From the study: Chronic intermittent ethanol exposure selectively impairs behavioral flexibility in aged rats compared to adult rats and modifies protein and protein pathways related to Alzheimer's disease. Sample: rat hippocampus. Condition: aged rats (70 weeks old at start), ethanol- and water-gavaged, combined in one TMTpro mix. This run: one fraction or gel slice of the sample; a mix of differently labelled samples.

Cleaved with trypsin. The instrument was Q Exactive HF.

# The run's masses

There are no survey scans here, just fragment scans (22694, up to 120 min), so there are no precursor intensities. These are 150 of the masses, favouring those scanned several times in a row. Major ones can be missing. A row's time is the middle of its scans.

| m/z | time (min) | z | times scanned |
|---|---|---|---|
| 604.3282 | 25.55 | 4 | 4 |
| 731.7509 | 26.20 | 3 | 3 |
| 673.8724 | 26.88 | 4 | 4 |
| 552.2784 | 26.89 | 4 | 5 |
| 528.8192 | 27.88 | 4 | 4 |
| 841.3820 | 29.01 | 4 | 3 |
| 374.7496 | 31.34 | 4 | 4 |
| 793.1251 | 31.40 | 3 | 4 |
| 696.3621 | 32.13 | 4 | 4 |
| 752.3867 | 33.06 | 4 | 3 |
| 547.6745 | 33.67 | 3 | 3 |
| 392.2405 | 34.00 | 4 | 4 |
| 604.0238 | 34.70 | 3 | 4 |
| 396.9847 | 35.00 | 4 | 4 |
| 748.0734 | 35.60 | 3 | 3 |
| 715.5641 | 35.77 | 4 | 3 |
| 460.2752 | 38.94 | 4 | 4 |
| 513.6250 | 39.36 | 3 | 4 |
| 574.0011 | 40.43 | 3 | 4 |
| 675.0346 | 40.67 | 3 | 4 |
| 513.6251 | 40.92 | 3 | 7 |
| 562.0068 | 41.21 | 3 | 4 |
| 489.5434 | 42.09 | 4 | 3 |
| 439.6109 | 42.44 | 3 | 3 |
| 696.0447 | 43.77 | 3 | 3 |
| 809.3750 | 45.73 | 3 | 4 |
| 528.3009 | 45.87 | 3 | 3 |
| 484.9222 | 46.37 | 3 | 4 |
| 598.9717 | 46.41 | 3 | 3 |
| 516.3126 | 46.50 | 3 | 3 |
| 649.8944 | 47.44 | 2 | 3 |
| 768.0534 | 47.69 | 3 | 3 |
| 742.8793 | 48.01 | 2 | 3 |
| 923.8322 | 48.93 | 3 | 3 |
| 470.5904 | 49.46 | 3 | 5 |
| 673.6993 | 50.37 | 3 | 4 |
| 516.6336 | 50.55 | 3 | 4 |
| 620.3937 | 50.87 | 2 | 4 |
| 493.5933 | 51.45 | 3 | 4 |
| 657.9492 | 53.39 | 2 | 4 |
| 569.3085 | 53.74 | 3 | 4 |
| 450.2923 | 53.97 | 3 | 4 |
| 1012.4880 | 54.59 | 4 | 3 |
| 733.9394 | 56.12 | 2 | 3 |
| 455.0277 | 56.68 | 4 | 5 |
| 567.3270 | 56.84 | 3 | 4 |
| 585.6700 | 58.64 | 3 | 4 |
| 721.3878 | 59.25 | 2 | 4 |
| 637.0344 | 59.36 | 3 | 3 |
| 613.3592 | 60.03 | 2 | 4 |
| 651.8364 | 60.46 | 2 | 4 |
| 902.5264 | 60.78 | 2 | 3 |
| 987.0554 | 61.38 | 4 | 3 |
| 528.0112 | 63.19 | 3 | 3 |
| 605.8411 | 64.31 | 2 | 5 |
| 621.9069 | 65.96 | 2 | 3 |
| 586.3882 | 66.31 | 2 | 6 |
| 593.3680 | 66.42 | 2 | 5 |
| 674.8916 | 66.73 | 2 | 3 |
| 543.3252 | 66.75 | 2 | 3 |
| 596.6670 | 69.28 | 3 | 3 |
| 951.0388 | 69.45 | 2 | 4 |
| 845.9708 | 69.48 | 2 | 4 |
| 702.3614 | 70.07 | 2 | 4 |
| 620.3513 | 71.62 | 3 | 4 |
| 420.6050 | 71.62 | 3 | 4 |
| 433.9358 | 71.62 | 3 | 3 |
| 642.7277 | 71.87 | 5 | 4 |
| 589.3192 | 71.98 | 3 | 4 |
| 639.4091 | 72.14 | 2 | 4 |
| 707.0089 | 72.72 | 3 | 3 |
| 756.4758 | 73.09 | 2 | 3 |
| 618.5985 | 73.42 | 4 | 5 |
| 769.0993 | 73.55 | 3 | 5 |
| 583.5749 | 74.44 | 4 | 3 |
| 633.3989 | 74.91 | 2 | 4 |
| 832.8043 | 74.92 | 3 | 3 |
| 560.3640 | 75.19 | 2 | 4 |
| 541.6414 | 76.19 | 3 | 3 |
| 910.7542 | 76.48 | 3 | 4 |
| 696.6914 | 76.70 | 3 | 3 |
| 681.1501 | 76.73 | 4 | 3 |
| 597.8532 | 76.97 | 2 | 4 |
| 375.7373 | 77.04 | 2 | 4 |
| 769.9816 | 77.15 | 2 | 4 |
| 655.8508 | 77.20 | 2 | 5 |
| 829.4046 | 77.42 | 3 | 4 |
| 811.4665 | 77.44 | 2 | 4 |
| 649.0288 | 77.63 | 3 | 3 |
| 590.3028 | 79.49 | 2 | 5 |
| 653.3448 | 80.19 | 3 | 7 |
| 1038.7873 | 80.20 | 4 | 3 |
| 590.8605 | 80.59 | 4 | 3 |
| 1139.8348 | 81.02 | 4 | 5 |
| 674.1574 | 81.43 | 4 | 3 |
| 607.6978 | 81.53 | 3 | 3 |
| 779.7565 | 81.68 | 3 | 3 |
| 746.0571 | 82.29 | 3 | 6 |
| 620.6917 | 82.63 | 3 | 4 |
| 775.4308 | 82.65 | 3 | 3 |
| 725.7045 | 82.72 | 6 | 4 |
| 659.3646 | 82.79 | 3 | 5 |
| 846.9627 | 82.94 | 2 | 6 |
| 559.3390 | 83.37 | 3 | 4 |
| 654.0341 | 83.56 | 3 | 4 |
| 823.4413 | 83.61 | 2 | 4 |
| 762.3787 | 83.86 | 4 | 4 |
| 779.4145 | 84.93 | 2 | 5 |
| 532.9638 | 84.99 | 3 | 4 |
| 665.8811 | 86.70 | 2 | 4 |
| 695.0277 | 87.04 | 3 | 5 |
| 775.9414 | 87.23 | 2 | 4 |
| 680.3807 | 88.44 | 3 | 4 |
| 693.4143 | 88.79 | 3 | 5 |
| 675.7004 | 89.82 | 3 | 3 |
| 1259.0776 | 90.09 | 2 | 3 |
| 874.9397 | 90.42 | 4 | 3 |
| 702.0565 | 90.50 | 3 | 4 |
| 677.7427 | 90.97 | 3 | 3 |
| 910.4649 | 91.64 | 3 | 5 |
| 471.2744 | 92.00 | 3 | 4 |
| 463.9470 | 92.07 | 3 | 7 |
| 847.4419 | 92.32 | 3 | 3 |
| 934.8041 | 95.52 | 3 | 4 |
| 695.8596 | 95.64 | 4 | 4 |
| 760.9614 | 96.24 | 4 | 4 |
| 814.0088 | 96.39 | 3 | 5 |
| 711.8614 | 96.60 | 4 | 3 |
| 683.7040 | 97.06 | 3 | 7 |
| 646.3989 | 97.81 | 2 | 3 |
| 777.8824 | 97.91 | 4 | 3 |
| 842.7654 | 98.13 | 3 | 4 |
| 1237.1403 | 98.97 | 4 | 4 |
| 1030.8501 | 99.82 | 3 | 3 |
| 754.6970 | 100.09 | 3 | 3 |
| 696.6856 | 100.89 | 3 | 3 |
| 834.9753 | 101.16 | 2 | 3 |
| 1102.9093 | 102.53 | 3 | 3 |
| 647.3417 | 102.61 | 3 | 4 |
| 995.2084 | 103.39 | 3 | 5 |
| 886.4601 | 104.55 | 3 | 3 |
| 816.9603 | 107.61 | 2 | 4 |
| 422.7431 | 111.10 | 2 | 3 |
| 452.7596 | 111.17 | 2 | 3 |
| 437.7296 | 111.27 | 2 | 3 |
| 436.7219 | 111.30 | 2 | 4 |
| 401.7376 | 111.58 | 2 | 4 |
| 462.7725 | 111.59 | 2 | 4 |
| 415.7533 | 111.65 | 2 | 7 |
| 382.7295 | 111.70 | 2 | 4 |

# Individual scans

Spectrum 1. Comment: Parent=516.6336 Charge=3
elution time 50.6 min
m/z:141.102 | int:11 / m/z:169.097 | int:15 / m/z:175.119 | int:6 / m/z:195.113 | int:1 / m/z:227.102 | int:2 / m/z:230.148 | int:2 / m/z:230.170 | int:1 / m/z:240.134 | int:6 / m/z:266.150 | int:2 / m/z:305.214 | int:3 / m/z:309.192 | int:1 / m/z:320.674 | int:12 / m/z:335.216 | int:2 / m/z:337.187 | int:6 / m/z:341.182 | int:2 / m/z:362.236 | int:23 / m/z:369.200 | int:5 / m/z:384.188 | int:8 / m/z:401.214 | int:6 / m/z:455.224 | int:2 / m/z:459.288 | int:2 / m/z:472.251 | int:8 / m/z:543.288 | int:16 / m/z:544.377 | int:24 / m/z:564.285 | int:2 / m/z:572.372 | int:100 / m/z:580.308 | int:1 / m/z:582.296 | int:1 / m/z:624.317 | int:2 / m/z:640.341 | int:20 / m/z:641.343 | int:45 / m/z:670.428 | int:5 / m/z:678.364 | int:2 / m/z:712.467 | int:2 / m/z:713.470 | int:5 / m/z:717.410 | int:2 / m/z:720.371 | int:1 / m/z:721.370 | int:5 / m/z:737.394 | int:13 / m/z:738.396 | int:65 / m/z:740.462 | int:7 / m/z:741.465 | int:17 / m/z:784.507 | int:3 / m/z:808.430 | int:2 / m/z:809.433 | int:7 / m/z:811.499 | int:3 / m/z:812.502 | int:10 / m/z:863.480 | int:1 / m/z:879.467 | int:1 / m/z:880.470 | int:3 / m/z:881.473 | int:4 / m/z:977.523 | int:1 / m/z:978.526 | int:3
Match: (tmtpro)-GPLPAAPPAAPER
Confidence in the match: firm
Next best: none
From: Reticulon-4 (Rtn4, Q9JK11)
Peak identities: {"internal-PA-CO": 141.102, "internal-PA": 169.097, "y1": 175.119, "internal-PP": 195.113, "internal-PE": 227.102, "internal-PAA": 240.134, "internal-APP": 266.150, "whole tag": 305.214, "y6^2+": 320.674, "internal-PAAP": 337.187, "b1": 362.236, "y7^2+": 369.200, "y3-NH3": 384.188, "y3": 401.214, "y4-NH3": 455.224, "b2": 459.288, "y4": 472.251, "y5": 543.288, "a3": 544.377, "b3": 572.372, "y6": 640.341, "a5": 712.467, "y7-NH3": 720.371, "y7": 737.394, "b5": 740.462, "y8": 808.430, "b6": 811.499, "y9": 879.467}

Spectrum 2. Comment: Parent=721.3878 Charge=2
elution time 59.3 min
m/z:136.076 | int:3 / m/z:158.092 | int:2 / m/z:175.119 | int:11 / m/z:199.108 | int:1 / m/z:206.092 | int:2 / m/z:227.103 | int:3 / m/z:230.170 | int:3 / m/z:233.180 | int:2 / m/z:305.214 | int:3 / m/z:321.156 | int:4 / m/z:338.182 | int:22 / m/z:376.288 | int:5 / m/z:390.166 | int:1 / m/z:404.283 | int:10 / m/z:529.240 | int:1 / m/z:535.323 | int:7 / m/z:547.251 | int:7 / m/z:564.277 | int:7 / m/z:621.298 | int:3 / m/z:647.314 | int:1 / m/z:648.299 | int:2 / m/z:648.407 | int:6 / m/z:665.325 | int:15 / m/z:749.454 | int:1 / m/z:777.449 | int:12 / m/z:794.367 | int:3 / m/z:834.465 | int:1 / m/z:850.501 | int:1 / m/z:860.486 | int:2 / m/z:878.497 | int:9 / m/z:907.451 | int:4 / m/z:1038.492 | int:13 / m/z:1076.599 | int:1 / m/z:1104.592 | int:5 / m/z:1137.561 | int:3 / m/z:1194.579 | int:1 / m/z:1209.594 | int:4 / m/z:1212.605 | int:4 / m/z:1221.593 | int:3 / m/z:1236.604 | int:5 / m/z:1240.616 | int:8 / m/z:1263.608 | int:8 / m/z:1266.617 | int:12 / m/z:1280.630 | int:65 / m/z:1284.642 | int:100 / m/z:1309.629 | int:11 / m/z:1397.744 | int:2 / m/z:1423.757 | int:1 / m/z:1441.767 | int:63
Match: (tmtpro)-VMLETPEYR
Confidence in the match: firm
Next best: none
From: Fam49b protein (Cyrib, B2GUZ9)
Peak identities: {"Y immonium": 136.076, "y1-NH3": 158.092, "y1": 175.119, "whole tag": 305.214, "y2-NH3": 321.156, "y2": 338.182, "a1": 376.288, "internal-PEY": 390.166, "b1": 404.283, "b2": 535.323, "y4-NH3": 547.251, "y4": 564.277, "y5-H2O": 647.314, "y5-NH3": 648.299, "b3": 648.407, "y5": 665.325, "a4": 749.454, "b4": 777.449, "y6": 794.367, "a5": 850.501, "b5-H2O": 860.486, "b5": 878.497, "y7": 907.451, "y8": 1038.492, "a7": 1076.599, "b7": 1104.592, "precursor": 1441.767}

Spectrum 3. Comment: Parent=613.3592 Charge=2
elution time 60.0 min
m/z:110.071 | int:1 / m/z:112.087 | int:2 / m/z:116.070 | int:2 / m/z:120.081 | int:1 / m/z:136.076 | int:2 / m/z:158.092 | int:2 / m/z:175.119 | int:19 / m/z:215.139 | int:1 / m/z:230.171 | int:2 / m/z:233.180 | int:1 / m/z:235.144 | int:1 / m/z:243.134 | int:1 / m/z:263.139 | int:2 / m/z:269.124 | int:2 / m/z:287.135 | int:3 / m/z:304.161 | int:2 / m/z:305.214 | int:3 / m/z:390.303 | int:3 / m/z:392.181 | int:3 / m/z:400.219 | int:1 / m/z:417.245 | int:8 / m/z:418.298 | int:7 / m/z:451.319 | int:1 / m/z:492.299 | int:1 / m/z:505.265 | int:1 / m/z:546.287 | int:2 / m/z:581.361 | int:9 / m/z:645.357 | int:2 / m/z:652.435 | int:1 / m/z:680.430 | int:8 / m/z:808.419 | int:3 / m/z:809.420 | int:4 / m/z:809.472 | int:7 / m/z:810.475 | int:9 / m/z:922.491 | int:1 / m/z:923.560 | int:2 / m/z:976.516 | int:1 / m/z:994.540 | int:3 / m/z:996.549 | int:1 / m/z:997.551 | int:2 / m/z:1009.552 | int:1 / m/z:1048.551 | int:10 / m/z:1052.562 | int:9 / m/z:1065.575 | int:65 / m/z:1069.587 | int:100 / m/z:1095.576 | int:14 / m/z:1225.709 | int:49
Match: (tmtpro)-IYVEIER
Confidence in the match: firm
Next best: none
From: 26S proteasome non-ATPase regulatory subunit 12 (Psmd12, Q5XIC6)
Peak identities: {"R-NH3 immonium": 112.087, "Y immonium": 136.076, "y1-NH3": 158.092, "y1": 175.119, "y2-NH3": 287.135, "y2": 304.161, "whole tag": 305.214, "a1": 390.303, "internal-YVE": 392.181, "y3-NH3": 400.219, "y3": 417.245, "b1": 418.298, "internal-YVEI": 505.265, "y4": 546.287, "b2": 581.361, "y5": 645.357, "a3": 652.435, "b3": 680.430, "y6": 808.419, "b4": 809.472, "precursor": 1225.709}

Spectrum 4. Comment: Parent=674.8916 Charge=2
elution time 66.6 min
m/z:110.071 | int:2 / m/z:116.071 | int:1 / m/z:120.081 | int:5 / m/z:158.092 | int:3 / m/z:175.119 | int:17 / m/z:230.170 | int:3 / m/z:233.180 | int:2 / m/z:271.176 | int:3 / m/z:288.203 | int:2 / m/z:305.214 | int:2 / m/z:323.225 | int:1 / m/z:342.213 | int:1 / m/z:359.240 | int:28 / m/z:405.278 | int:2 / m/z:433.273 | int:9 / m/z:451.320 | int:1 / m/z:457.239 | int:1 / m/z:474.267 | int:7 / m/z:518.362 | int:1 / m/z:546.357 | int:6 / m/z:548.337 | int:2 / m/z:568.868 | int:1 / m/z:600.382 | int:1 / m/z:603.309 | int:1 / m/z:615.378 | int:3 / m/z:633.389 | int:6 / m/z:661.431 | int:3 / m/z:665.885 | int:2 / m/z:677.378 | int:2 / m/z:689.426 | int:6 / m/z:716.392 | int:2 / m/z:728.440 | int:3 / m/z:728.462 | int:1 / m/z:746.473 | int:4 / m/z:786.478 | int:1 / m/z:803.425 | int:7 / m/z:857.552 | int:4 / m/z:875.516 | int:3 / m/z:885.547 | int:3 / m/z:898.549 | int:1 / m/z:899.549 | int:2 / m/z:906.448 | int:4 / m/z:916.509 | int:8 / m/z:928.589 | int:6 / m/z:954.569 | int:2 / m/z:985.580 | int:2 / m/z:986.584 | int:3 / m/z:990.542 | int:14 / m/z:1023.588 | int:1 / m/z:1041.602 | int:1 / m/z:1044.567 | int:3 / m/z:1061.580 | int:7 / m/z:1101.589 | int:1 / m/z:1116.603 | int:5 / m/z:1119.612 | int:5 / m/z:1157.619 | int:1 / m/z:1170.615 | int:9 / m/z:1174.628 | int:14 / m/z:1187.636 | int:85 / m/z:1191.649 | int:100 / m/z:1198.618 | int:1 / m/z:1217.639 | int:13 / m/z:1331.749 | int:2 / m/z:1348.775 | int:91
Match: (tmtpro)-QISLEDALR
Confidence in the match: firm
Next best: none
From: Biliverdin reductase A (Blvra, P46844)
Peak identities: {"y1-NH3": 158.092, "y1": 175.119, "y2-NH3": 271.176, "y2": 288.203, "whole tag": 305.214, "y3-NH3": 342.213, "y3": 359.240, "a1": 405.278, "b1": 433.273, "y4-NH3": 457.239, "y4": 474.267, "a2": 518.362, "b2": 546.357, "y5": 603.309, "b3-H2O": 615.378, "b3": 633.389, "precursor-H2O^2+": 665.885, "y6": 716.392, "b4-H2O": 728.462, "b4": 746.473, "y7": 803.425, "b5": 875.516, "y8": 916.509, "b6": 990.542, "b7": 1061.580, "precursor": 1348.775}

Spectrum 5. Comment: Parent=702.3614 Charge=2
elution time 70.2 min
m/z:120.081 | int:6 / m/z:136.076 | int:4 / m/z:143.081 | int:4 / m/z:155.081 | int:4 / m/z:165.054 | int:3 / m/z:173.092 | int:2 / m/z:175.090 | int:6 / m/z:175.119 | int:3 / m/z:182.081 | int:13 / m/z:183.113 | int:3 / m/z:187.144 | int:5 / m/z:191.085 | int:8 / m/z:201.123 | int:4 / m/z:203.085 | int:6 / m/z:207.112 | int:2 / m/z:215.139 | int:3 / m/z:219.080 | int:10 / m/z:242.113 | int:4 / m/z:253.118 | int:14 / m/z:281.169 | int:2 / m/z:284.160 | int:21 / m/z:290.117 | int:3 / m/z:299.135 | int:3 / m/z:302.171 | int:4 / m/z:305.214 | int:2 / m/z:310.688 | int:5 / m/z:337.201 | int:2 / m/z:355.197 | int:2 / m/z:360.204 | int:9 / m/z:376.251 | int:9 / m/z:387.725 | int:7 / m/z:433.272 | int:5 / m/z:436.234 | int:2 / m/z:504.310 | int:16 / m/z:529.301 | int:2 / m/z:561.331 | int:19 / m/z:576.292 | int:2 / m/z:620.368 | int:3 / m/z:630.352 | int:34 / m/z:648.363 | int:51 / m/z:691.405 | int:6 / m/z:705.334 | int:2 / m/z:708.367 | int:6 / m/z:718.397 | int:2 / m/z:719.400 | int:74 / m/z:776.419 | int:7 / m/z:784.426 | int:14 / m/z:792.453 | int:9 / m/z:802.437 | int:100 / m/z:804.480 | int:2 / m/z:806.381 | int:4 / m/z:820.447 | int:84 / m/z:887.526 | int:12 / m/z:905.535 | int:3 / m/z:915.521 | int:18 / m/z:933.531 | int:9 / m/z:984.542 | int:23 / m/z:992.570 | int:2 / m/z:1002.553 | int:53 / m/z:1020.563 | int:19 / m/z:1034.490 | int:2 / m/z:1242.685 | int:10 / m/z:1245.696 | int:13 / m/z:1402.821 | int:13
Match: (tmtpro)-AGAGSATLSMAY
Confidence in the match: firm
Next best: none
From: Malate dehydrogenase, mitochondrial (Mdh2, P04636)
Peak identities: {"Y immonium": 136.076, "internal-AT-H2O": 155.081, "internal-AT": 173.092, "internal-MA-CO": 175.090, "y1": 182.081, "internal-LS-H2O": 183.113, "internal-TL-CO": 187.144, "internal-SM-CO": 191.085, "internal-LS": 201.123, "internal-MA": 203.085, "internal-TL": 215.139, "internal-SM": 219.080, "y2": 253.118, "internal-TLS-H2O": 284.160, "internal-SMA": 290.117, "internal-TLS": 302.171, "whole tag": 305.214, "b1": 376.251, "b2": 433.272, "b3": 504.310, "b4": 561.331, "a5": 620.368, "b5-H2O": 630.352, "b5": 648.363, "a6": 691.405, "b6": 719.400, "a7": 792.453, "b7-H2O": 802.437, "b7": 820.447, "a8": 905.535, "b8-H2O": 915.521, "b8": 933.531, "a9": 992.570, "b9-H2O": 1002.553, "b9": 1020.563}

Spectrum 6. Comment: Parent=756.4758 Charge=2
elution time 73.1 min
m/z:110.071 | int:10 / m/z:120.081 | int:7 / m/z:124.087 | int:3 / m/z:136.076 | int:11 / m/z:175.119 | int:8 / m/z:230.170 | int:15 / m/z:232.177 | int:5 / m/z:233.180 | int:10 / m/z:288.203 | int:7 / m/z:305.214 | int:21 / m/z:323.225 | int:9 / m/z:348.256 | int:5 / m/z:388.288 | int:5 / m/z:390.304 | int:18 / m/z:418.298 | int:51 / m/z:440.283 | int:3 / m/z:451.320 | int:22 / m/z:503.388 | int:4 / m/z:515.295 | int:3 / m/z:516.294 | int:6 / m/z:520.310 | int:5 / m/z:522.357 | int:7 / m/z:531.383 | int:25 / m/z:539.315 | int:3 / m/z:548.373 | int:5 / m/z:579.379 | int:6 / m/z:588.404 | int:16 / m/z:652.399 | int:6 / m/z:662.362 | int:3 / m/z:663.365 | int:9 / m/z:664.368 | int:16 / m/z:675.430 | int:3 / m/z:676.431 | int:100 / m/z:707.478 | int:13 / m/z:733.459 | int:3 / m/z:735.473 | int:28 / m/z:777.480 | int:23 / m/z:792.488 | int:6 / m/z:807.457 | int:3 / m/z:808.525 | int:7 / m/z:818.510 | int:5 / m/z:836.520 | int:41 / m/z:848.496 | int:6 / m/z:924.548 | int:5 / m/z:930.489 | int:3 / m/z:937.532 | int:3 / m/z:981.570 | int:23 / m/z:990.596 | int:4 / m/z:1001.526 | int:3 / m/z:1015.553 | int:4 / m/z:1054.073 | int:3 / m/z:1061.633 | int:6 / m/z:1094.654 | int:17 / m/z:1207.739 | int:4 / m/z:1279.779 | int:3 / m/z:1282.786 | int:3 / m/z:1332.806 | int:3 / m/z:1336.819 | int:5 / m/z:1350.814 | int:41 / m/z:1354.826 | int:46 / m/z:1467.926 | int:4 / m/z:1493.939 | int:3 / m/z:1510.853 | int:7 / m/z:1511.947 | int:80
Match: (tmtpro)-LIGFTPGAK(tmtpro)
Confidence in the match: firm
Next best: none
From: Transmembrane protein 94 (Tmem94, A0A8I6AA40)
Peak identities: {"F immonium": 120.081, "whole tag": 305.214, "a1": 390.304, "b1": 418.298, "y1": 451.320, "a2": 503.388, "y2": 522.357, "b2": 531.383, "y8-NH3^2+": 539.315, "y3": 579.379, "b3": 588.404, "y4": 676.431, "a4": 707.478, "b4": 735.473, "y5": 777.480, "a5": 808.525, "b5-H2O": 818.510, "b5": 836.520, "y6": 924.548, "y7": 981.570, "b7": 990.596, "b8": 1061.633, "y8": 1094.654, "precursor": 1511.947}

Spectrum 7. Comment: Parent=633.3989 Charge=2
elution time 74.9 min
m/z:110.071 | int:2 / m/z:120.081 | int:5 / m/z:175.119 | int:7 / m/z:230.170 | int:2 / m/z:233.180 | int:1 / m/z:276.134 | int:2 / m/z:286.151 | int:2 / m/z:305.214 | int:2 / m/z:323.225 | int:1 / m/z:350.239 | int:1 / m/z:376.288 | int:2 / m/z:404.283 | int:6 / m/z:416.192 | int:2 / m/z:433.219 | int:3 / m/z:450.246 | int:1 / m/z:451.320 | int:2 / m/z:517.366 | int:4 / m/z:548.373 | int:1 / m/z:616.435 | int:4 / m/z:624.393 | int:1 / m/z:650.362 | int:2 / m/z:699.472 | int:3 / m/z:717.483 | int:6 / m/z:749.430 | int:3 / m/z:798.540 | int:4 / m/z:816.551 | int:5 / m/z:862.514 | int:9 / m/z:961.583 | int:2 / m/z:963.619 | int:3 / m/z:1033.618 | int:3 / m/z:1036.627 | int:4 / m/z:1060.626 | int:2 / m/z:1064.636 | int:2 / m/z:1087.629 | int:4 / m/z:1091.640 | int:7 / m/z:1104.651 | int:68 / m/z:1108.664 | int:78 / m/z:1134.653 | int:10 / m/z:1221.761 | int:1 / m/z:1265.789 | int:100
Match: (tmtpro)-VLVTVFQR
Confidence in the match: firm
Next best: none
From: Elongator complex protein 1 (Elp1, Q8VHU4)
Peak identities: {"F immonium": 120.081, "y1": 175.119, "y2-NH3": 286.151, "whole tag": 305.214, "a1": 376.288, "b1": 404.283, "y3-NH3": 433.219, "y3": 450.246, "b2": 517.366, "b3": 616.435, "precursor-H2O^2+": 624.393, "y5": 650.362, "b4-H2O": 699.472, "b4": 717.483, "y6": 749.430, "b5-H2O": 798.540, "b5": 816.551, "y7": 862.514, "b6": 963.619, "precursor": 1265.789}

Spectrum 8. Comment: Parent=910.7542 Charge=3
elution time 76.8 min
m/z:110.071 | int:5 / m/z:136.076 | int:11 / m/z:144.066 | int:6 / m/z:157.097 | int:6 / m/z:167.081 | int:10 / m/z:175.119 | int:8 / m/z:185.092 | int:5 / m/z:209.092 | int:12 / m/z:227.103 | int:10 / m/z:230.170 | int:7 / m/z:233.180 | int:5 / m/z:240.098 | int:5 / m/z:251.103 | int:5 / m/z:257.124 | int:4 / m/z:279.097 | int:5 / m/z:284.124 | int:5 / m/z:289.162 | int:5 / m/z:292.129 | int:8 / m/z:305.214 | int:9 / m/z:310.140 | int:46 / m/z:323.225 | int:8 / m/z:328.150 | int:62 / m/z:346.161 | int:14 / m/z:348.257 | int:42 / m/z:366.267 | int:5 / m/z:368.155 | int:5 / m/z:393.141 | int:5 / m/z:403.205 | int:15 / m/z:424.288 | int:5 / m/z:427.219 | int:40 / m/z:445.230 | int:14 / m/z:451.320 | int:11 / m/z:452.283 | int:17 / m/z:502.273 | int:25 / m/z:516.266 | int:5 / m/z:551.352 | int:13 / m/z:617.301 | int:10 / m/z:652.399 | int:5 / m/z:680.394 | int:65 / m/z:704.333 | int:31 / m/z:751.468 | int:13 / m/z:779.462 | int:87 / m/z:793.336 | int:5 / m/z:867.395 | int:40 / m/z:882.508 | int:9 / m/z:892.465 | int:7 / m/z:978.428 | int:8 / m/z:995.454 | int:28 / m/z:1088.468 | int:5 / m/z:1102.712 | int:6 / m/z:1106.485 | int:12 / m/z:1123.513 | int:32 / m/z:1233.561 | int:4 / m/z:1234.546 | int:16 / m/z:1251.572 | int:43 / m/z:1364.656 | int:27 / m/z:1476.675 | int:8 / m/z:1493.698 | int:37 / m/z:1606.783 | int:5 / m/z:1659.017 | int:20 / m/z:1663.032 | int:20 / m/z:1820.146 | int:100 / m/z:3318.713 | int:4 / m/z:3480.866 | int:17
Match: (ac)-TTTVATDYDNIEIQQQYSDVNNR
Confidence in the match: firm
Next best: none
From: Spectrin beta chain (Sptbn1, A6JQC5)
Peak identities: {"Y immonium": 136.076, "b1": 144.066, "y1": 175.119, "b2-H2O": 227.103, "internal-YS": 251.103, "internal-QQ": 257.124, "internal-DY": 279.097, "y2": 289.162, "internal-QY": 292.129, "b3-H2O": 328.150, "b3": 346.161, "internal-YDN": 393.141, "y3": 403.205, "b4-H2O": 427.219, "b4": 445.230, "y4": 502.273, "b5": 516.266, "y5": 617.301, "y6": 704.333, "y7": 867.395, "y8-NH3": 978.428, "y8": 995.454, "y9": 1123.513, "y10-H2O": 1233.561, "y10-NH3": 1234.546, "y10": 1251.572, "y11": 1364.656, "y12-NH3": 1476.675, "y12": 1493.698, "y13": 1606.783}

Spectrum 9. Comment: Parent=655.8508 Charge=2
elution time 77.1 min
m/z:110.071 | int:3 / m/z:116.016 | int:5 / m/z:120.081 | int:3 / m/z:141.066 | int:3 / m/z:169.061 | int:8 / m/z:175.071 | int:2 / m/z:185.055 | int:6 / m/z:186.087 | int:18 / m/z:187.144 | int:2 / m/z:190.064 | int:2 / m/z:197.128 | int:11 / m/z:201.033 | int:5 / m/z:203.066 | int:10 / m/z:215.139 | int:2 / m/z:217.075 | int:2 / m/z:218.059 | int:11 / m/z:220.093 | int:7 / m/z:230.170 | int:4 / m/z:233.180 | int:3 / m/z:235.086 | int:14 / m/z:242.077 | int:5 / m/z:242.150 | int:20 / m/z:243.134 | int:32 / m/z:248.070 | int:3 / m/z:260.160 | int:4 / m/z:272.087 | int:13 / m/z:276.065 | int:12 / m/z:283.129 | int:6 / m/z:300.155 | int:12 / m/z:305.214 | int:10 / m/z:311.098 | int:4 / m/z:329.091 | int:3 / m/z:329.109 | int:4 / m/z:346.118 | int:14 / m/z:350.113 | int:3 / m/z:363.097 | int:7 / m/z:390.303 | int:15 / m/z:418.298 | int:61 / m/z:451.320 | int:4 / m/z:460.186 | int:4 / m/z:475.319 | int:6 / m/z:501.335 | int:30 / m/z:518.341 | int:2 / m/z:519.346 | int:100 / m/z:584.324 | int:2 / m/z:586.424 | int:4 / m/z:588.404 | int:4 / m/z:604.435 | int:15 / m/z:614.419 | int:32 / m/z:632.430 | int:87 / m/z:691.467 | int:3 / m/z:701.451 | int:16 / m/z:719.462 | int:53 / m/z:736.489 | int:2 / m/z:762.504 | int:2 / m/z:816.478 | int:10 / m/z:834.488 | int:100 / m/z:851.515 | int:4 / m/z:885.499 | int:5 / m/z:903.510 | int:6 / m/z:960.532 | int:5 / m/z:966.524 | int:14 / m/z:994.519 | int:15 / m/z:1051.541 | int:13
Match: (tmtpro)-ITISDC(cam)GQL
Confidence in the match: firm
Next best: none
From: Peptidyl-prolyl cis-trans isomerase A (Ppia, P10111)
Peak identities: {"internal-SD-CO": 175.071, "internal-SD-H2O": 185.055, "internal-GQ": 186.087, "internal-TI-CO": 187.144, "internal-C(cam)G-CO": 190.064, "internal-TI-H2O": 197.128, "internal-SD": 203.066, "internal-TI": 215.139, "internal-C(cam)G": 218.059, "y2-H2O": 242.150, "y2-NH3": 243.134, "internal-DC(cam)-CO": 248.070, "y2": 260.160, "internal-DC(cam)": 276.065, "y3-NH3": 300.155, "whole tag": 305.214, "internal-C(cam)GQ": 346.118, "internal-SDC(cam)": 363.097, "a1": 390.303, "b1": 418.298, "y4-NH3": 460.186, "b2-H2O": 501.335, "b2": 519.346, "a3": 604.435, "b3-H2O": 614.419, "b3": 632.430, "a4": 691.467, "b4-H2O": 701.451, "b4": 719.462, "b5-H2O": 816.478, "b5": 834.488, "a6": 966.524, "b6": 994.519, "b7": 1051.541}

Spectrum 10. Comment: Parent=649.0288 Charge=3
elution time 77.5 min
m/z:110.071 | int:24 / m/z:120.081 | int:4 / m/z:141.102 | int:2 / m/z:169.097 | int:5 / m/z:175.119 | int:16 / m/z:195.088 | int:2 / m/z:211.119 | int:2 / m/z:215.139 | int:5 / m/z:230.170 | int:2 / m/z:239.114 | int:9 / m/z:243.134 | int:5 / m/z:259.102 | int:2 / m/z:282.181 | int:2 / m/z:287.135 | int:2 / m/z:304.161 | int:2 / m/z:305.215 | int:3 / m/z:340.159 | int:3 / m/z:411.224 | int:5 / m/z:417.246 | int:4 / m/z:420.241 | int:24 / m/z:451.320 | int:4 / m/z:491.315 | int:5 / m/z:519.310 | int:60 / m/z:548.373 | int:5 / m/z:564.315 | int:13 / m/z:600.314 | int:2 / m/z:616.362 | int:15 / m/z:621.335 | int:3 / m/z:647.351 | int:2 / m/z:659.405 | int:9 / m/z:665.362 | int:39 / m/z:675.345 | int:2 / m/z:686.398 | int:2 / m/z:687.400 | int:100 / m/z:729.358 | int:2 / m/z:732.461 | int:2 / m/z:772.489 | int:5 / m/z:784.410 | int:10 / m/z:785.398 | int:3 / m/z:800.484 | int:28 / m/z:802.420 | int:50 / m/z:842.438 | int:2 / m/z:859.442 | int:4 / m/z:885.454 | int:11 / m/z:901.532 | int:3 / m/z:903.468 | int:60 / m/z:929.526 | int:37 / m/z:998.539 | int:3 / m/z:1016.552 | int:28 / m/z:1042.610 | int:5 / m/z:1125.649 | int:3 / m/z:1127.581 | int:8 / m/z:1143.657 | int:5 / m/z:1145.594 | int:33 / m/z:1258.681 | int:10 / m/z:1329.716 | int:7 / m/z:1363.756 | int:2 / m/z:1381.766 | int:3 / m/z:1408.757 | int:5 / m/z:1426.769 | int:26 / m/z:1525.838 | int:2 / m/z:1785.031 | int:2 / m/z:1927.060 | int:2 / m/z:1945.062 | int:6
Match: (tmtpro)-DVPAIEITHTFLER
Confidence in the match: firm
Next best: none
From: Amine oxidase [flavin-containing] A (Maoa, P21396)
Peak identities: {"H immonium": 110.071, "F immonium": 120.081, "internal-PA-CO": 141.102, "internal-PA": 169.097, "y1": 175.119, "internal-TH-CO": 211.119, "internal-IT": 215.139, "internal-TH": 239.114, "internal-IE": 243.134, "internal-PAI": 282.181, "y2-NH3": 287.135, "y2": 304.161, "whole tag": 305.215, "internal-THT": 340.159, "internal-PAIE": 411.224, "y3": 417.246, "b1": 420.241, "a2": 491.315, "b2": 519.310, "y4": 564.315, "b3": 616.362, "y10-NH3^2+": 621.335, "y5-H2O": 647.351, "a4": 659.405, "y5": 665.362, "b4": 687.400, "a5": 772.489, "y6-H2O": 784.410, "y6-NH3": 785.398, "b5": 800.484, "y6": 802.420, "y7-H2O": 885.454, "a6": 901.532, "y7": 903.468, "b6": 929.526, "y8-H2O": 998.539, "y8": 1016.552, "b7": 1042.610, "b8-H2O": 1125.649, "y9-H2O": 1127.581, "b8": 1143.657, "y9": 1145.594, "y10": 1258.681, "y11": 1329.716, "b10-H2O": 1363.756, "b10": 1381.766, "y12-H2O": 1408.757, "y12": 1426.769, "y13": 1525.838, "precursor": 1945.062}

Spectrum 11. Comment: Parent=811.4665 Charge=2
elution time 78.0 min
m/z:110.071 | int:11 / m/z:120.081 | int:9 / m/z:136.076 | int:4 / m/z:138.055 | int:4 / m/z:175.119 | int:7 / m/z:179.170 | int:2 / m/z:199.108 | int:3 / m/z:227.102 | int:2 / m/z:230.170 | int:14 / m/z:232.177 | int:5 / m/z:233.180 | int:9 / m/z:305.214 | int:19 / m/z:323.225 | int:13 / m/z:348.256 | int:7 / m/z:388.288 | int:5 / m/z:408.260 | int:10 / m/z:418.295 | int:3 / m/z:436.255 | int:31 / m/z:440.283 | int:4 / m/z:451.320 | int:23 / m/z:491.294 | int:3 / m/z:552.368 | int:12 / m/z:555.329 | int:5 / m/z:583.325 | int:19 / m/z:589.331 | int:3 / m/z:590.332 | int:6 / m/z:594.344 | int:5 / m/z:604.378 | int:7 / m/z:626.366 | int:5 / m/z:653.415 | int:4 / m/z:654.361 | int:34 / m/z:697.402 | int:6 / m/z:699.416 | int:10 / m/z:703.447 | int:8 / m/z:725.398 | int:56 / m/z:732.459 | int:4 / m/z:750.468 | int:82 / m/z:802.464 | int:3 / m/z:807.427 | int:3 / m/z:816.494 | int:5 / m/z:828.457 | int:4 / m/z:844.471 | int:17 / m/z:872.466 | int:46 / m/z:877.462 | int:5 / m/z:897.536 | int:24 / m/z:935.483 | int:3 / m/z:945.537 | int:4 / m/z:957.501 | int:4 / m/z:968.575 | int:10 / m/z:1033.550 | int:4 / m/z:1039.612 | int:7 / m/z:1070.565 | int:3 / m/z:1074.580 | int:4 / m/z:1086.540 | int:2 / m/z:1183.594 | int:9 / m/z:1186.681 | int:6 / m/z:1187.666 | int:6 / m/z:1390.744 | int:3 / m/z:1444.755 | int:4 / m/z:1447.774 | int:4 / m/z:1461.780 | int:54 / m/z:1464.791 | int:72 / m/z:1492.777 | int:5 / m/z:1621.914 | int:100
Match: (tmtpro)-MFAAFPTTK(tmtpro)
Confidence in the match: firm
Next best: none
From: Hemoglobin subunit alpha-1/2 (Hba1, P01946) (or a close relative)
Peak identities: {"F immonium": 120.081, "internal-PT": 199.108, "whole tag": 305.214, "a1": 408.260, "b1": 436.255, "y1": 451.320, "y2": 552.368, "a2": 555.329, "b2": 583.325, "a3": 626.366, "y3": 653.415, "b3": 654.361, "a4": 697.402, "b4": 725.398, "y4-H2O": 732.459, "y4": 750.468, "precursor-H2O^2+": 802.464, "a5": 844.471, "b5": 872.466, "y5": 897.536, "y6": 968.575, "y7": 1039.612, "b7": 1070.565, "y8": 1186.681}

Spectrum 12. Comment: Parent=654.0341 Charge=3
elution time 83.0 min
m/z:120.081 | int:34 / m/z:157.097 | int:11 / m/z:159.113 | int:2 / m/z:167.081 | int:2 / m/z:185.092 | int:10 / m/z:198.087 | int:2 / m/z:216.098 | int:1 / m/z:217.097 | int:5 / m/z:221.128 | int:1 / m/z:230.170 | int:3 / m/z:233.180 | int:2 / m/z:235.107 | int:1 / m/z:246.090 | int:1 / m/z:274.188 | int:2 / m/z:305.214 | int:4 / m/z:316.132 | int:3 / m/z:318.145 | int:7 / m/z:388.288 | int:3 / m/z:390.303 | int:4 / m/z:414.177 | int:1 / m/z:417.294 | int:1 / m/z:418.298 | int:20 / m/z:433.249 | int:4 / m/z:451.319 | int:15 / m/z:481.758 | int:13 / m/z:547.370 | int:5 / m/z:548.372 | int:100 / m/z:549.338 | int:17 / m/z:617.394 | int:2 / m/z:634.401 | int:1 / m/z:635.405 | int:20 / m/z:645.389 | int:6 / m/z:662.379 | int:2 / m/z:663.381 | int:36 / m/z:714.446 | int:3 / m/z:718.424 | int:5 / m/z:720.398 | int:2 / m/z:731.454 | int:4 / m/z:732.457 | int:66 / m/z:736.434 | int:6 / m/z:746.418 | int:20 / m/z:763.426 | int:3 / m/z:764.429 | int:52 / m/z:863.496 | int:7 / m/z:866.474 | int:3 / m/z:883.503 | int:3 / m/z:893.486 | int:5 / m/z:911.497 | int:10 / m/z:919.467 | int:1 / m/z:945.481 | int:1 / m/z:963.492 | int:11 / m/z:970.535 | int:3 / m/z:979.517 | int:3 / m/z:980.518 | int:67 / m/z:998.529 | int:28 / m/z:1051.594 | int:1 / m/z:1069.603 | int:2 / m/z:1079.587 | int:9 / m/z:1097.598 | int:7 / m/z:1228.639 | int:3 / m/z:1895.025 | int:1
Match: (tmtpro)-IMNTFSVMPSPK(tmtpro)
Confidence in the match: firm
Next best: none
From: Tubulin beta-2A chain (Tubb2a, P85108) (or a close relative)
Peak identities: {"F immonium": 120.081, "internal-PS-CO": 157.097, "internal-PS-H2O": 167.081, "internal-PS": 185.092, "internal-NT-H2O": 198.087, "internal-NT": 216.098, "internal-FS-H2O": 217.097, "internal-FS": 235.107, "internal-MN": 246.090, "whole tag": 305.214, "internal-MPS": 316.132, "a1": 390.303, "b1": 418.298, "y1": 451.319, "y2": 548.372, "b2": 549.338, "y3-H2O": 617.394, "y3": 635.405, "b3": 663.381, "y4-H2O": 714.446, "y4": 732.457, "a4": 736.434, "b4-H2O": 746.418, "b4": 764.429, "y5": 863.496, "a5": 883.503, "b5-H2O": 893.486, "b5": 911.497, "a6": 970.535, "b6-H2O": 980.518, "b6": 998.529, "a7": 1069.603, "b7-H2O": 1079.587, "b7": 1097.598, "b8": 1228.639}

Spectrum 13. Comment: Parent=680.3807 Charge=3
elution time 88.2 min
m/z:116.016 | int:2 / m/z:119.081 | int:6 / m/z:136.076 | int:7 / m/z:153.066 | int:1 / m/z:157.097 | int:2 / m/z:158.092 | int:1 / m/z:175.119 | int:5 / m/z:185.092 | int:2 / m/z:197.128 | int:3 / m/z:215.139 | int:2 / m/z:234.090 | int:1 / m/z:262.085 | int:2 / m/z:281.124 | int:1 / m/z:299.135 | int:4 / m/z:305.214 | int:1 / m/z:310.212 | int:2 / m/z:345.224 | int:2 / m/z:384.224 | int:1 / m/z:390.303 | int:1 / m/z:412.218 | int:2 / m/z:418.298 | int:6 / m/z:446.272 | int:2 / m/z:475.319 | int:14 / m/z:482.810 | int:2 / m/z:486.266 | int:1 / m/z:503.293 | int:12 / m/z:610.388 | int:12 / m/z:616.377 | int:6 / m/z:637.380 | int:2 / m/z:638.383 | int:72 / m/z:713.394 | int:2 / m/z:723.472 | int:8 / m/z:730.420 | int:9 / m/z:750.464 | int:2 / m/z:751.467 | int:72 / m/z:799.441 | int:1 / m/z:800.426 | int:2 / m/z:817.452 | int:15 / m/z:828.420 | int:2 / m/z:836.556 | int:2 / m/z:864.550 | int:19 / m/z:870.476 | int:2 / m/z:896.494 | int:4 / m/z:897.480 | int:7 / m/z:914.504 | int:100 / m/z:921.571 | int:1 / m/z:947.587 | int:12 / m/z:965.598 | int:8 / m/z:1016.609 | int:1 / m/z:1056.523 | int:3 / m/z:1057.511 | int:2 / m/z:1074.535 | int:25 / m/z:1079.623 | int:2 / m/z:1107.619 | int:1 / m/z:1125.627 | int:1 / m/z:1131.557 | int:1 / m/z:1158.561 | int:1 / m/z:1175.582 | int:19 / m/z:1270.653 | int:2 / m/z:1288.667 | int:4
Match: (tmtpro)-LGYILTC(cam)PSNLGTGLR
Confidence in the match: firm
Next best: none
From: Creatine kinase B-type (Ckb, P07335) (or a close relative)
Peak identities: {"Y immonium": 136.076, "internal-PS-CO": 157.097, "y1-NH3": 158.092, "y1": 175.119, "internal-PS": 185.092, "internal-LT-H2O": 197.128, "internal-LT": 215.139, "internal-TC(cam)-CO": 234.090, "internal-TC(cam)": 262.085, "internal-PSN-H2O": 281.124, "internal-PSN": 299.135, "whole tag": 305.214, "y3": 345.224, "a1": 390.303, "internal-PSNL": 412.218, "b1": 418.298, "y4": 446.272, "b2": 475.319, "y5-NH3": 486.266, "y5": 503.293, "a3": 610.388, "y6": 616.377, "b3": 638.383, "y7-NH3": 713.394, "a4": 723.472, "y7": 730.420, "b4": 751.467, "y8-H2O": 799.441, "y8-NH3": 800.426, "y8": 817.452, "a5": 836.556, "b5": 864.550, "y9-H2O": 896.494, "y9-NH3": 897.480, "y9": 914.504, "b6-H2O": 947.587, "b6": 965.598, "y10-H2O": 1056.523, "y10-NH3": 1057.511, "y10": 1074.535, "b7-H2O": 1107.619, "b7": 1125.627, "y11-NH3": 1158.561, "y11": 1175.582, "y12-H2O": 1270.653, "y12": 1288.667}

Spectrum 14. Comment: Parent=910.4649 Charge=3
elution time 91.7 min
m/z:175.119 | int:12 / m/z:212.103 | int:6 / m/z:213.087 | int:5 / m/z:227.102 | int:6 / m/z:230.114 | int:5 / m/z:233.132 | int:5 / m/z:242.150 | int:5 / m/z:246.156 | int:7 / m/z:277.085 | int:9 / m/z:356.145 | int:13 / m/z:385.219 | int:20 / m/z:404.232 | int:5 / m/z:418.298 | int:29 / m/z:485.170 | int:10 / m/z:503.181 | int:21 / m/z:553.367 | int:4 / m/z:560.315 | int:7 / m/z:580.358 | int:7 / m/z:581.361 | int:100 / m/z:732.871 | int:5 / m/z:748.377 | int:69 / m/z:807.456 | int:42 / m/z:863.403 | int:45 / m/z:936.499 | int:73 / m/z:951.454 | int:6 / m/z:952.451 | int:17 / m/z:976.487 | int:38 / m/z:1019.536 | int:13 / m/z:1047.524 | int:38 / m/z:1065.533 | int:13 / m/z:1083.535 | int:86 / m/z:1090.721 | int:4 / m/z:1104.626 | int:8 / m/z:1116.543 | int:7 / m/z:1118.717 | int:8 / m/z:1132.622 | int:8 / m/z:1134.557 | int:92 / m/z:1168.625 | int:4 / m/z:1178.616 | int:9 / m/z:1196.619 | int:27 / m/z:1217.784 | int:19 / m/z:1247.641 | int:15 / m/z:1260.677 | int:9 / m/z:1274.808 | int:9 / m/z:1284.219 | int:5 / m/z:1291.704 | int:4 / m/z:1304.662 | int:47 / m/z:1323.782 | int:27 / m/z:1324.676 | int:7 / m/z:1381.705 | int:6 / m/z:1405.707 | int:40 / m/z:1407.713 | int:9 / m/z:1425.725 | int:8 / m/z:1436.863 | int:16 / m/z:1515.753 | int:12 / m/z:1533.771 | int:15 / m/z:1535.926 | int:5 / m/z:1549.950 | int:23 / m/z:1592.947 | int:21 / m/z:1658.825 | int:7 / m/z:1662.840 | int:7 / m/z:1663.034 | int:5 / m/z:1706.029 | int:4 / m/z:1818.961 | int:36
Match: (tmtpro)-IYPEEM(ox)IQTGISAIDGMNSIAR
Confidence in the match: firm
Next best: none
From: V-type proton ATPase subunit B, brain isoform (Atp6v1b2, P62815)
Peak identities: {"y1": 175.119, "internal-QT-H2O": 212.103, "internal-PE": 227.102, "internal-QT": 230.114, "internal-IQ": 242.150, "y2": 246.156, "internal-EM(ox)": 277.085, "internal-PEE": 356.145, "b1": 418.298, "internal-PEEM(ox)": 503.181, "a2": 553.367, "y5": 560.315, "b2": 581.361, "y7": 748.377, "b4": 807.456, "y8": 863.403, "b5": 936.499, "y9": 976.487, "b6-CH4SO": 1019.536, "y10": 1047.524, "b6-H2O": 1065.533, "b6": 1083.535, "y11-H2O": 1116.543, "b7-CH4SO": 1132.622, "y11": 1134.557, "a7": 1168.625, "b7-H2O": 1178.616, "b7": 1196.619, "y12": 1247.641, "b8-CH4SO": 1260.677, "y13": 1304.662, "b8": 1324.676, "y14": 1405.707, "b9-H2O": 1407.713, "b9": 1425.725, "y15-H2O": 1515.753, "y15": 1533.771}

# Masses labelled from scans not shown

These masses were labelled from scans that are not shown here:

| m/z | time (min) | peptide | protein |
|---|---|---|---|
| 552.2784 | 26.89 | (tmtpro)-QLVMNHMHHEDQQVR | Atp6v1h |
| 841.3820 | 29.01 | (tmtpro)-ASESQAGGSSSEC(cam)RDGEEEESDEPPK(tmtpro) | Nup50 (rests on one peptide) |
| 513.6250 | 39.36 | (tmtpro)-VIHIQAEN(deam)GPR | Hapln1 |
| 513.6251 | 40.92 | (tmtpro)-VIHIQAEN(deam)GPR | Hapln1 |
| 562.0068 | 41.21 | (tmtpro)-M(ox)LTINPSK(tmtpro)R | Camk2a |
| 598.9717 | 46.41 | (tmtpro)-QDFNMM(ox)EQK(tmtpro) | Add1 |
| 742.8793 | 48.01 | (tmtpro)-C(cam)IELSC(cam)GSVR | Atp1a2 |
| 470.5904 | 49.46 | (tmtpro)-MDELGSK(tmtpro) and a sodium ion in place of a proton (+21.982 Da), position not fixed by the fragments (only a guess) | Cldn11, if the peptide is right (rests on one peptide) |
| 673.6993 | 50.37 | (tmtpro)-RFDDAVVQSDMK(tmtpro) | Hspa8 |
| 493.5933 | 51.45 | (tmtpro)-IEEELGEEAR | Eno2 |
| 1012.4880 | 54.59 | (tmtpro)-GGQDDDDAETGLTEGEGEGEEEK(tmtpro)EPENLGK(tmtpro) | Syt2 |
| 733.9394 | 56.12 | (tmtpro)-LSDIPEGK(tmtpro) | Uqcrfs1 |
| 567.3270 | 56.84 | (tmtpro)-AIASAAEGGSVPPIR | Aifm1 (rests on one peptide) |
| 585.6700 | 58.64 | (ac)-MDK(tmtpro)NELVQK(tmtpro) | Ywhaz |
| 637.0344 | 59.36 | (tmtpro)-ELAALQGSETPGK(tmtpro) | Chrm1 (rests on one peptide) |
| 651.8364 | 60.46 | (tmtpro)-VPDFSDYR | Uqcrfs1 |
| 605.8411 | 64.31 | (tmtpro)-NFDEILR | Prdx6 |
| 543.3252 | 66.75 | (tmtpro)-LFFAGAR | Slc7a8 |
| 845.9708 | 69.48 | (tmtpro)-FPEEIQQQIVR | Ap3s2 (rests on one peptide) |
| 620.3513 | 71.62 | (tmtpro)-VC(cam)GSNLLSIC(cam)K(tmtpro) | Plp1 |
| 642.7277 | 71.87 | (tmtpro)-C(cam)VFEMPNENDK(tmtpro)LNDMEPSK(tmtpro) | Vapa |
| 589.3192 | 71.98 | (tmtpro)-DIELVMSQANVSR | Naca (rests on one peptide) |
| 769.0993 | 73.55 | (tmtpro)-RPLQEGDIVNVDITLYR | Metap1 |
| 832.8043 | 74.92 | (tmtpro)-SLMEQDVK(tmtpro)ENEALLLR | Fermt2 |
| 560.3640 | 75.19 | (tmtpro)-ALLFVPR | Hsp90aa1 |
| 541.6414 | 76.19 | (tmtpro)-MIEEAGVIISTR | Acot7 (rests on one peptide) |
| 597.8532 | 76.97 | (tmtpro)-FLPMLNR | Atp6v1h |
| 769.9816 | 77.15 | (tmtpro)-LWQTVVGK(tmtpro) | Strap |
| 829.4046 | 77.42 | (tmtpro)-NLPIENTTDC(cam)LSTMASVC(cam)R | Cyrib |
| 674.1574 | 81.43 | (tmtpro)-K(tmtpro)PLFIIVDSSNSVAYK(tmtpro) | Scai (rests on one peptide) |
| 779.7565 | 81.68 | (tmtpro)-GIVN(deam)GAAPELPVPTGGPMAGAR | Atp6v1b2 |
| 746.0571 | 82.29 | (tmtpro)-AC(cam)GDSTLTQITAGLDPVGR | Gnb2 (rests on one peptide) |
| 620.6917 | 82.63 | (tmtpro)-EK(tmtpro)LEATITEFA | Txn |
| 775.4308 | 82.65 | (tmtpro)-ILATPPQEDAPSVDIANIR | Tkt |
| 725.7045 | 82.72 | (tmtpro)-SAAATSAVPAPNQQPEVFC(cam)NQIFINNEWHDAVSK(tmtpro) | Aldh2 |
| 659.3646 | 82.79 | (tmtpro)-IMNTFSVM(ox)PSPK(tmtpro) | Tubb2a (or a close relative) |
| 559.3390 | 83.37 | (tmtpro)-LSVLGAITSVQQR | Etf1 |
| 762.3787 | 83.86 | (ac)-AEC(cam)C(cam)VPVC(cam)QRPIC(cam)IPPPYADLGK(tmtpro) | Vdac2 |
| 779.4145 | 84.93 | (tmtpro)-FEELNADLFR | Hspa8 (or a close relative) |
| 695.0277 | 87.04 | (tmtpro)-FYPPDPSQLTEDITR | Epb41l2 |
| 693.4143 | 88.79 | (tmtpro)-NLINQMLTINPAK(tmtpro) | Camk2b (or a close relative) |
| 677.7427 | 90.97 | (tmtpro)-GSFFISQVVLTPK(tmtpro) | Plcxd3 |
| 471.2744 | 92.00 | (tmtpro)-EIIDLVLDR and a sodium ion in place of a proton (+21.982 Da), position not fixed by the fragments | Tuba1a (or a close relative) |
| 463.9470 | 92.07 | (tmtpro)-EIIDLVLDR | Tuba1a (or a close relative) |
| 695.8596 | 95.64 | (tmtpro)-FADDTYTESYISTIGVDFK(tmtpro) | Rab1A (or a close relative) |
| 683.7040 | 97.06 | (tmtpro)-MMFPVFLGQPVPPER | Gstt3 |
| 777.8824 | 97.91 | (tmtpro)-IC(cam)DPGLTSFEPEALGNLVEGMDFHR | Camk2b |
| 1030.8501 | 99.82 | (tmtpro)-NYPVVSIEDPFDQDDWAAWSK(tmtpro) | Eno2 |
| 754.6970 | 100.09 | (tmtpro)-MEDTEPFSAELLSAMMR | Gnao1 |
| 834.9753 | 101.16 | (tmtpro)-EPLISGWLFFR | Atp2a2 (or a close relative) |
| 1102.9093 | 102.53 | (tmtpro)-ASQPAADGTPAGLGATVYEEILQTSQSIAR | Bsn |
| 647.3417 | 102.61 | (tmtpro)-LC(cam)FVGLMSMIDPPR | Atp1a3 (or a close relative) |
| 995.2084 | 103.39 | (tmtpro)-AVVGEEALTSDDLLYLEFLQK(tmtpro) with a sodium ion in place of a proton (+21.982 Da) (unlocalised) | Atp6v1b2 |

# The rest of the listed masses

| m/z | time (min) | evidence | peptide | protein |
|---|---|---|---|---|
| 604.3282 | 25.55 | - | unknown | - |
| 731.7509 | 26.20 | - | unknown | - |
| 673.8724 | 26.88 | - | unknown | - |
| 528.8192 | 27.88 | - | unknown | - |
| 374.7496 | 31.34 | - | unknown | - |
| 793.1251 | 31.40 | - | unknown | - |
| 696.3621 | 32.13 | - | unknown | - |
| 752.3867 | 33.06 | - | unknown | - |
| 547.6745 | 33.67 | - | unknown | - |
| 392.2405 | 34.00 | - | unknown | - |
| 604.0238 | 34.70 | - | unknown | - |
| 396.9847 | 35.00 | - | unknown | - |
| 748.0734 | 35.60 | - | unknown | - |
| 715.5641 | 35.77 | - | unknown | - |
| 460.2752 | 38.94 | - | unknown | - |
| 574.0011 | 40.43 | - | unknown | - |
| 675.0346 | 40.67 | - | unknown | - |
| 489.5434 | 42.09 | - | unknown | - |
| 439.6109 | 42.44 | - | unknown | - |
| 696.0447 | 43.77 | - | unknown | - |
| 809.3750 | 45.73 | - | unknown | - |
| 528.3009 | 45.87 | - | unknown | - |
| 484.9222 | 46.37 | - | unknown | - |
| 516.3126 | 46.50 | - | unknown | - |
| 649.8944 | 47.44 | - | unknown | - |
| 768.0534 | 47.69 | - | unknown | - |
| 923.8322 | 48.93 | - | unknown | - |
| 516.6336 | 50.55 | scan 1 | (tmtpro)-GPLPAAPPAAPER | Rtn4 |
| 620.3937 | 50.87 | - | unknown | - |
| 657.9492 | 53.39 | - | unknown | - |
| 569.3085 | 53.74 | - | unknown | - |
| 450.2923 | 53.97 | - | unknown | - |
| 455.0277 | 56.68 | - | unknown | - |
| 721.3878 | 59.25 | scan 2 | (tmtpro)-VMLETPEYR | Cyrib |
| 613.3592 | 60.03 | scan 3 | (tmtpro)-IYVEIER | Psmd12 |
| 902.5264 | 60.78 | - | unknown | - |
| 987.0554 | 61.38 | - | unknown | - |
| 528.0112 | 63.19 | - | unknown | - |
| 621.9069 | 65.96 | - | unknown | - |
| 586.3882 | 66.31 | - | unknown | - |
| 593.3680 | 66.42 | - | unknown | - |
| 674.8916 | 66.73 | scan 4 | (tmtpro)-QISLEDALR | Blvra |
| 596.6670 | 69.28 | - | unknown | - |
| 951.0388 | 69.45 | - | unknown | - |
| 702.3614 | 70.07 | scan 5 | (tmtpro)-AGAGSATLSMAY | Mdh2 |
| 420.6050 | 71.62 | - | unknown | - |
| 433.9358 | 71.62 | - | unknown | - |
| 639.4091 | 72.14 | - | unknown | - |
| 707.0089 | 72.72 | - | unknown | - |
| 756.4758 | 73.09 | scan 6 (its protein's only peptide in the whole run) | (tmtpro)-LIGFTPGAK(tmtpro) | Tmem94 (rests on one peptide) |
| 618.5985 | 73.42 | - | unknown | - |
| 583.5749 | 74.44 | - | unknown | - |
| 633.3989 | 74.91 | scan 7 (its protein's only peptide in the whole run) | (tmtpro)-VLVTVFQR | Elp1 (rests on one peptide) |
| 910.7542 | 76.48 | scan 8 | (ac)-TTTVATDYDNIEIQQQYSDVNNR | Sptbn1 |
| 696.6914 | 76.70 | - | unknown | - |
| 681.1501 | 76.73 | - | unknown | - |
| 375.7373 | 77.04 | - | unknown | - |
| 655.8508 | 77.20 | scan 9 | (tmtpro)-ITISDC(cam)GQL | Ppia |
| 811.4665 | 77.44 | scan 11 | (tmtpro)-MFAAFPTTK(tmtpro) | Hba1 (or a close relative) |
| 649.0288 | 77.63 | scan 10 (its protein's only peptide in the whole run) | (tmtpro)-DVPAIEITHTFLER | Maoa (rests on one peptide) |
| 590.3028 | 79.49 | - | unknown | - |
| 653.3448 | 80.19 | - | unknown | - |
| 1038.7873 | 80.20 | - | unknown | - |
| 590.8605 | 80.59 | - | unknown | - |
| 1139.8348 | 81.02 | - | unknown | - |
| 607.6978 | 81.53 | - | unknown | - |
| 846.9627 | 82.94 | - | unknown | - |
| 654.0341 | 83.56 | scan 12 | (tmtpro)-IMNTFSVMPSPK(tmtpro) | Tubb2a (or a close relative) |
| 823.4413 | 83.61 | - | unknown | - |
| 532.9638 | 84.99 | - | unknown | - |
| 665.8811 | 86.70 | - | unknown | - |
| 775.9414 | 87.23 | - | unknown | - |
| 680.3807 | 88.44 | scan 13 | (tmtpro)-LGYILTC(cam)PSNLGTGLR | Ckb (or a close relative) |
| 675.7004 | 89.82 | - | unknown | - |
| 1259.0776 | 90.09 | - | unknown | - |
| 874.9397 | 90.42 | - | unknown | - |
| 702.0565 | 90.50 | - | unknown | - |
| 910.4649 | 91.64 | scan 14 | (tmtpro)-IYPEEM(ox)IQTGISAIDGMNSIAR | Atp6v1b2 |
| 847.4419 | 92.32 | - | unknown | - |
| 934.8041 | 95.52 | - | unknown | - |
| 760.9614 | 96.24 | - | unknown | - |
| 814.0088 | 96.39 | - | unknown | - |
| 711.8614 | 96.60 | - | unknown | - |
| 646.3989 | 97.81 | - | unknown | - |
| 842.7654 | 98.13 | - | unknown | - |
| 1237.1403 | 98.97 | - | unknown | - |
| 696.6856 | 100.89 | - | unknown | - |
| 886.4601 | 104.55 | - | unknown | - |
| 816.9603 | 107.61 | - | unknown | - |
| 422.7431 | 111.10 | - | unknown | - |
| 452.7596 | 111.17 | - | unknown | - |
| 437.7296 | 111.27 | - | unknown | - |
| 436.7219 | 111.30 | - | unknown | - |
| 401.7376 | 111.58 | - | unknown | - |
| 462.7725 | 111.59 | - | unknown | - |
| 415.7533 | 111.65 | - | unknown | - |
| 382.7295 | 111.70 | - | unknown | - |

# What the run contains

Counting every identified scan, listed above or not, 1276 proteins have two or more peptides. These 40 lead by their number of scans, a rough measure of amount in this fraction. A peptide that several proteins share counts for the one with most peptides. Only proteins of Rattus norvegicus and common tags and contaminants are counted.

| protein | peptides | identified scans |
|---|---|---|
| Tubulin alpha-1A chain (Tuba1a, P68370) (or a close relative) | 21 | 100 |
| Tubulin beta-2A chain (Tubb2a, P85108) | 27 | 90 |
| Glyceraldehyde-3-phosphate dehydrogenase (Gapdh, P04797) | 11 | 57 |
| Spectrin alpha chain, non-erythrocytic 1 (Sptan1, P16086) | 37 | 56 |
| Sodium/potassium-transporting ATPase subunit alpha-3 (Atp1a3, P06687) | 27 | 48 |
| Actin, cytoplasmic 2 (Actg1, P63259) (or a close relative) | 16 | 48 |
| ATP synthase F(1) complex catalytic subunit beta, mitochondrial (Atp5f1b, P10719) | 10 | 46 |
| V-type proton ATPase subunit B, brain isoform (Atp6v1b2, P62815) | 12 | 45 |
| Pyruvate kinase PKM (Pkm, P11980) | 18 | 43 |
| Alpha-enolase (Eno1, P04764) | 10 | 43 |
| Clathrin heavy chain 1 (Cltc, P11442) | 26 | 41 |
| Heat shock cognate 71 kDa protein (Hspa8, P63018) | 19 | 35 |
| Spectrin beta chain (Sptbn1, A6JQC5) | 19 | 35 |
| Myelin proteolipid protein (Plp1, P60203) | 7 | 35 |
| Dihydropyrimidinase-related protein 2 (Dpysl2, P47942) | 10 | 34 |
| Guanine nucleotide-binding protein G(o) subunit alpha (Gnao1, P59215) | 7 | 30 |
| Ankyrin 2 (Ank2, A0A0G2KAS9) | 20 | 28 |
| Calcium/calmodulin-dependent protein kinase type II subunit alpha (Camk2a, P11275) | 11 | 28 |
| Phosphoglycerate mutase 1 (Pgam1, P25113) | 6 | 28 |
| Myelin basic protein (Mbp, P02688) | 6 | 26 |
| Ras-related protein Rab-1A (Rab1A, Q6NYB7) | 2 | 26 |
| Syntaxin-binding protein 1 (Stxbp1, P61765) | 13 | 25 |
| Microtubule-associated protein 1A (Map1a, P34926) | 17 | 24 |
| Spectrin beta chain, non-erythrocytic 2 (Sptbn2, Q9QWN8) | 15 | 24 |
| ATP synthase F(1) complex subunit alpha, mitochondrial (Atp5f1a, P15999) | 15 | 24 |
| Glial fibrillary acidic protein (Gfap, P47819) | 9 | 23 |
| Excitatory amino acid transporter 2 (Slc1a2, P31596) | 9 | 23 |
| 14-3-3 protein zeta/delta (Ywhaz, P63102) | 8 | 23 |
| Microtubule-associated protein 2 (Map2, P15146) | 15 | 22 |
| Protein bassoon (Bsn, O88778) | 13 | 22 |
| Calcium/calmodulin-dependent protein kinase type II subunit beta (Camk2b, P08413) | 7 | 22 |
| Synaptophysin (Syp, P07825) | 5 | 22 |
| V-type proton ATPase subunit H (Atp6v1h, A0A8I5ZWI2) | 3 | 22 |
| Microtubule-associated protein 1B (Map1b, P15205) | 17 | 20 |
| Band 4.1-like protein 1 (Epb41l1, Q9WTP0) | 9 | 20 |
| Hemoglobin subunit alpha-1/2 (Hba1, P01946) | 3 | 20 |
| Contactin-1 (Cntn1, Q63198) | 12 | 19 |
| Glutamate dehydrogenase 1, mitochondrial (Glud1, P10860) | 11 | 19 |
| 14-3-3 protein gamma (Ywhag, P61983) | 4 | 19 |
| Dynamin-1 (Dnm1, P21575) | 10 | 18 |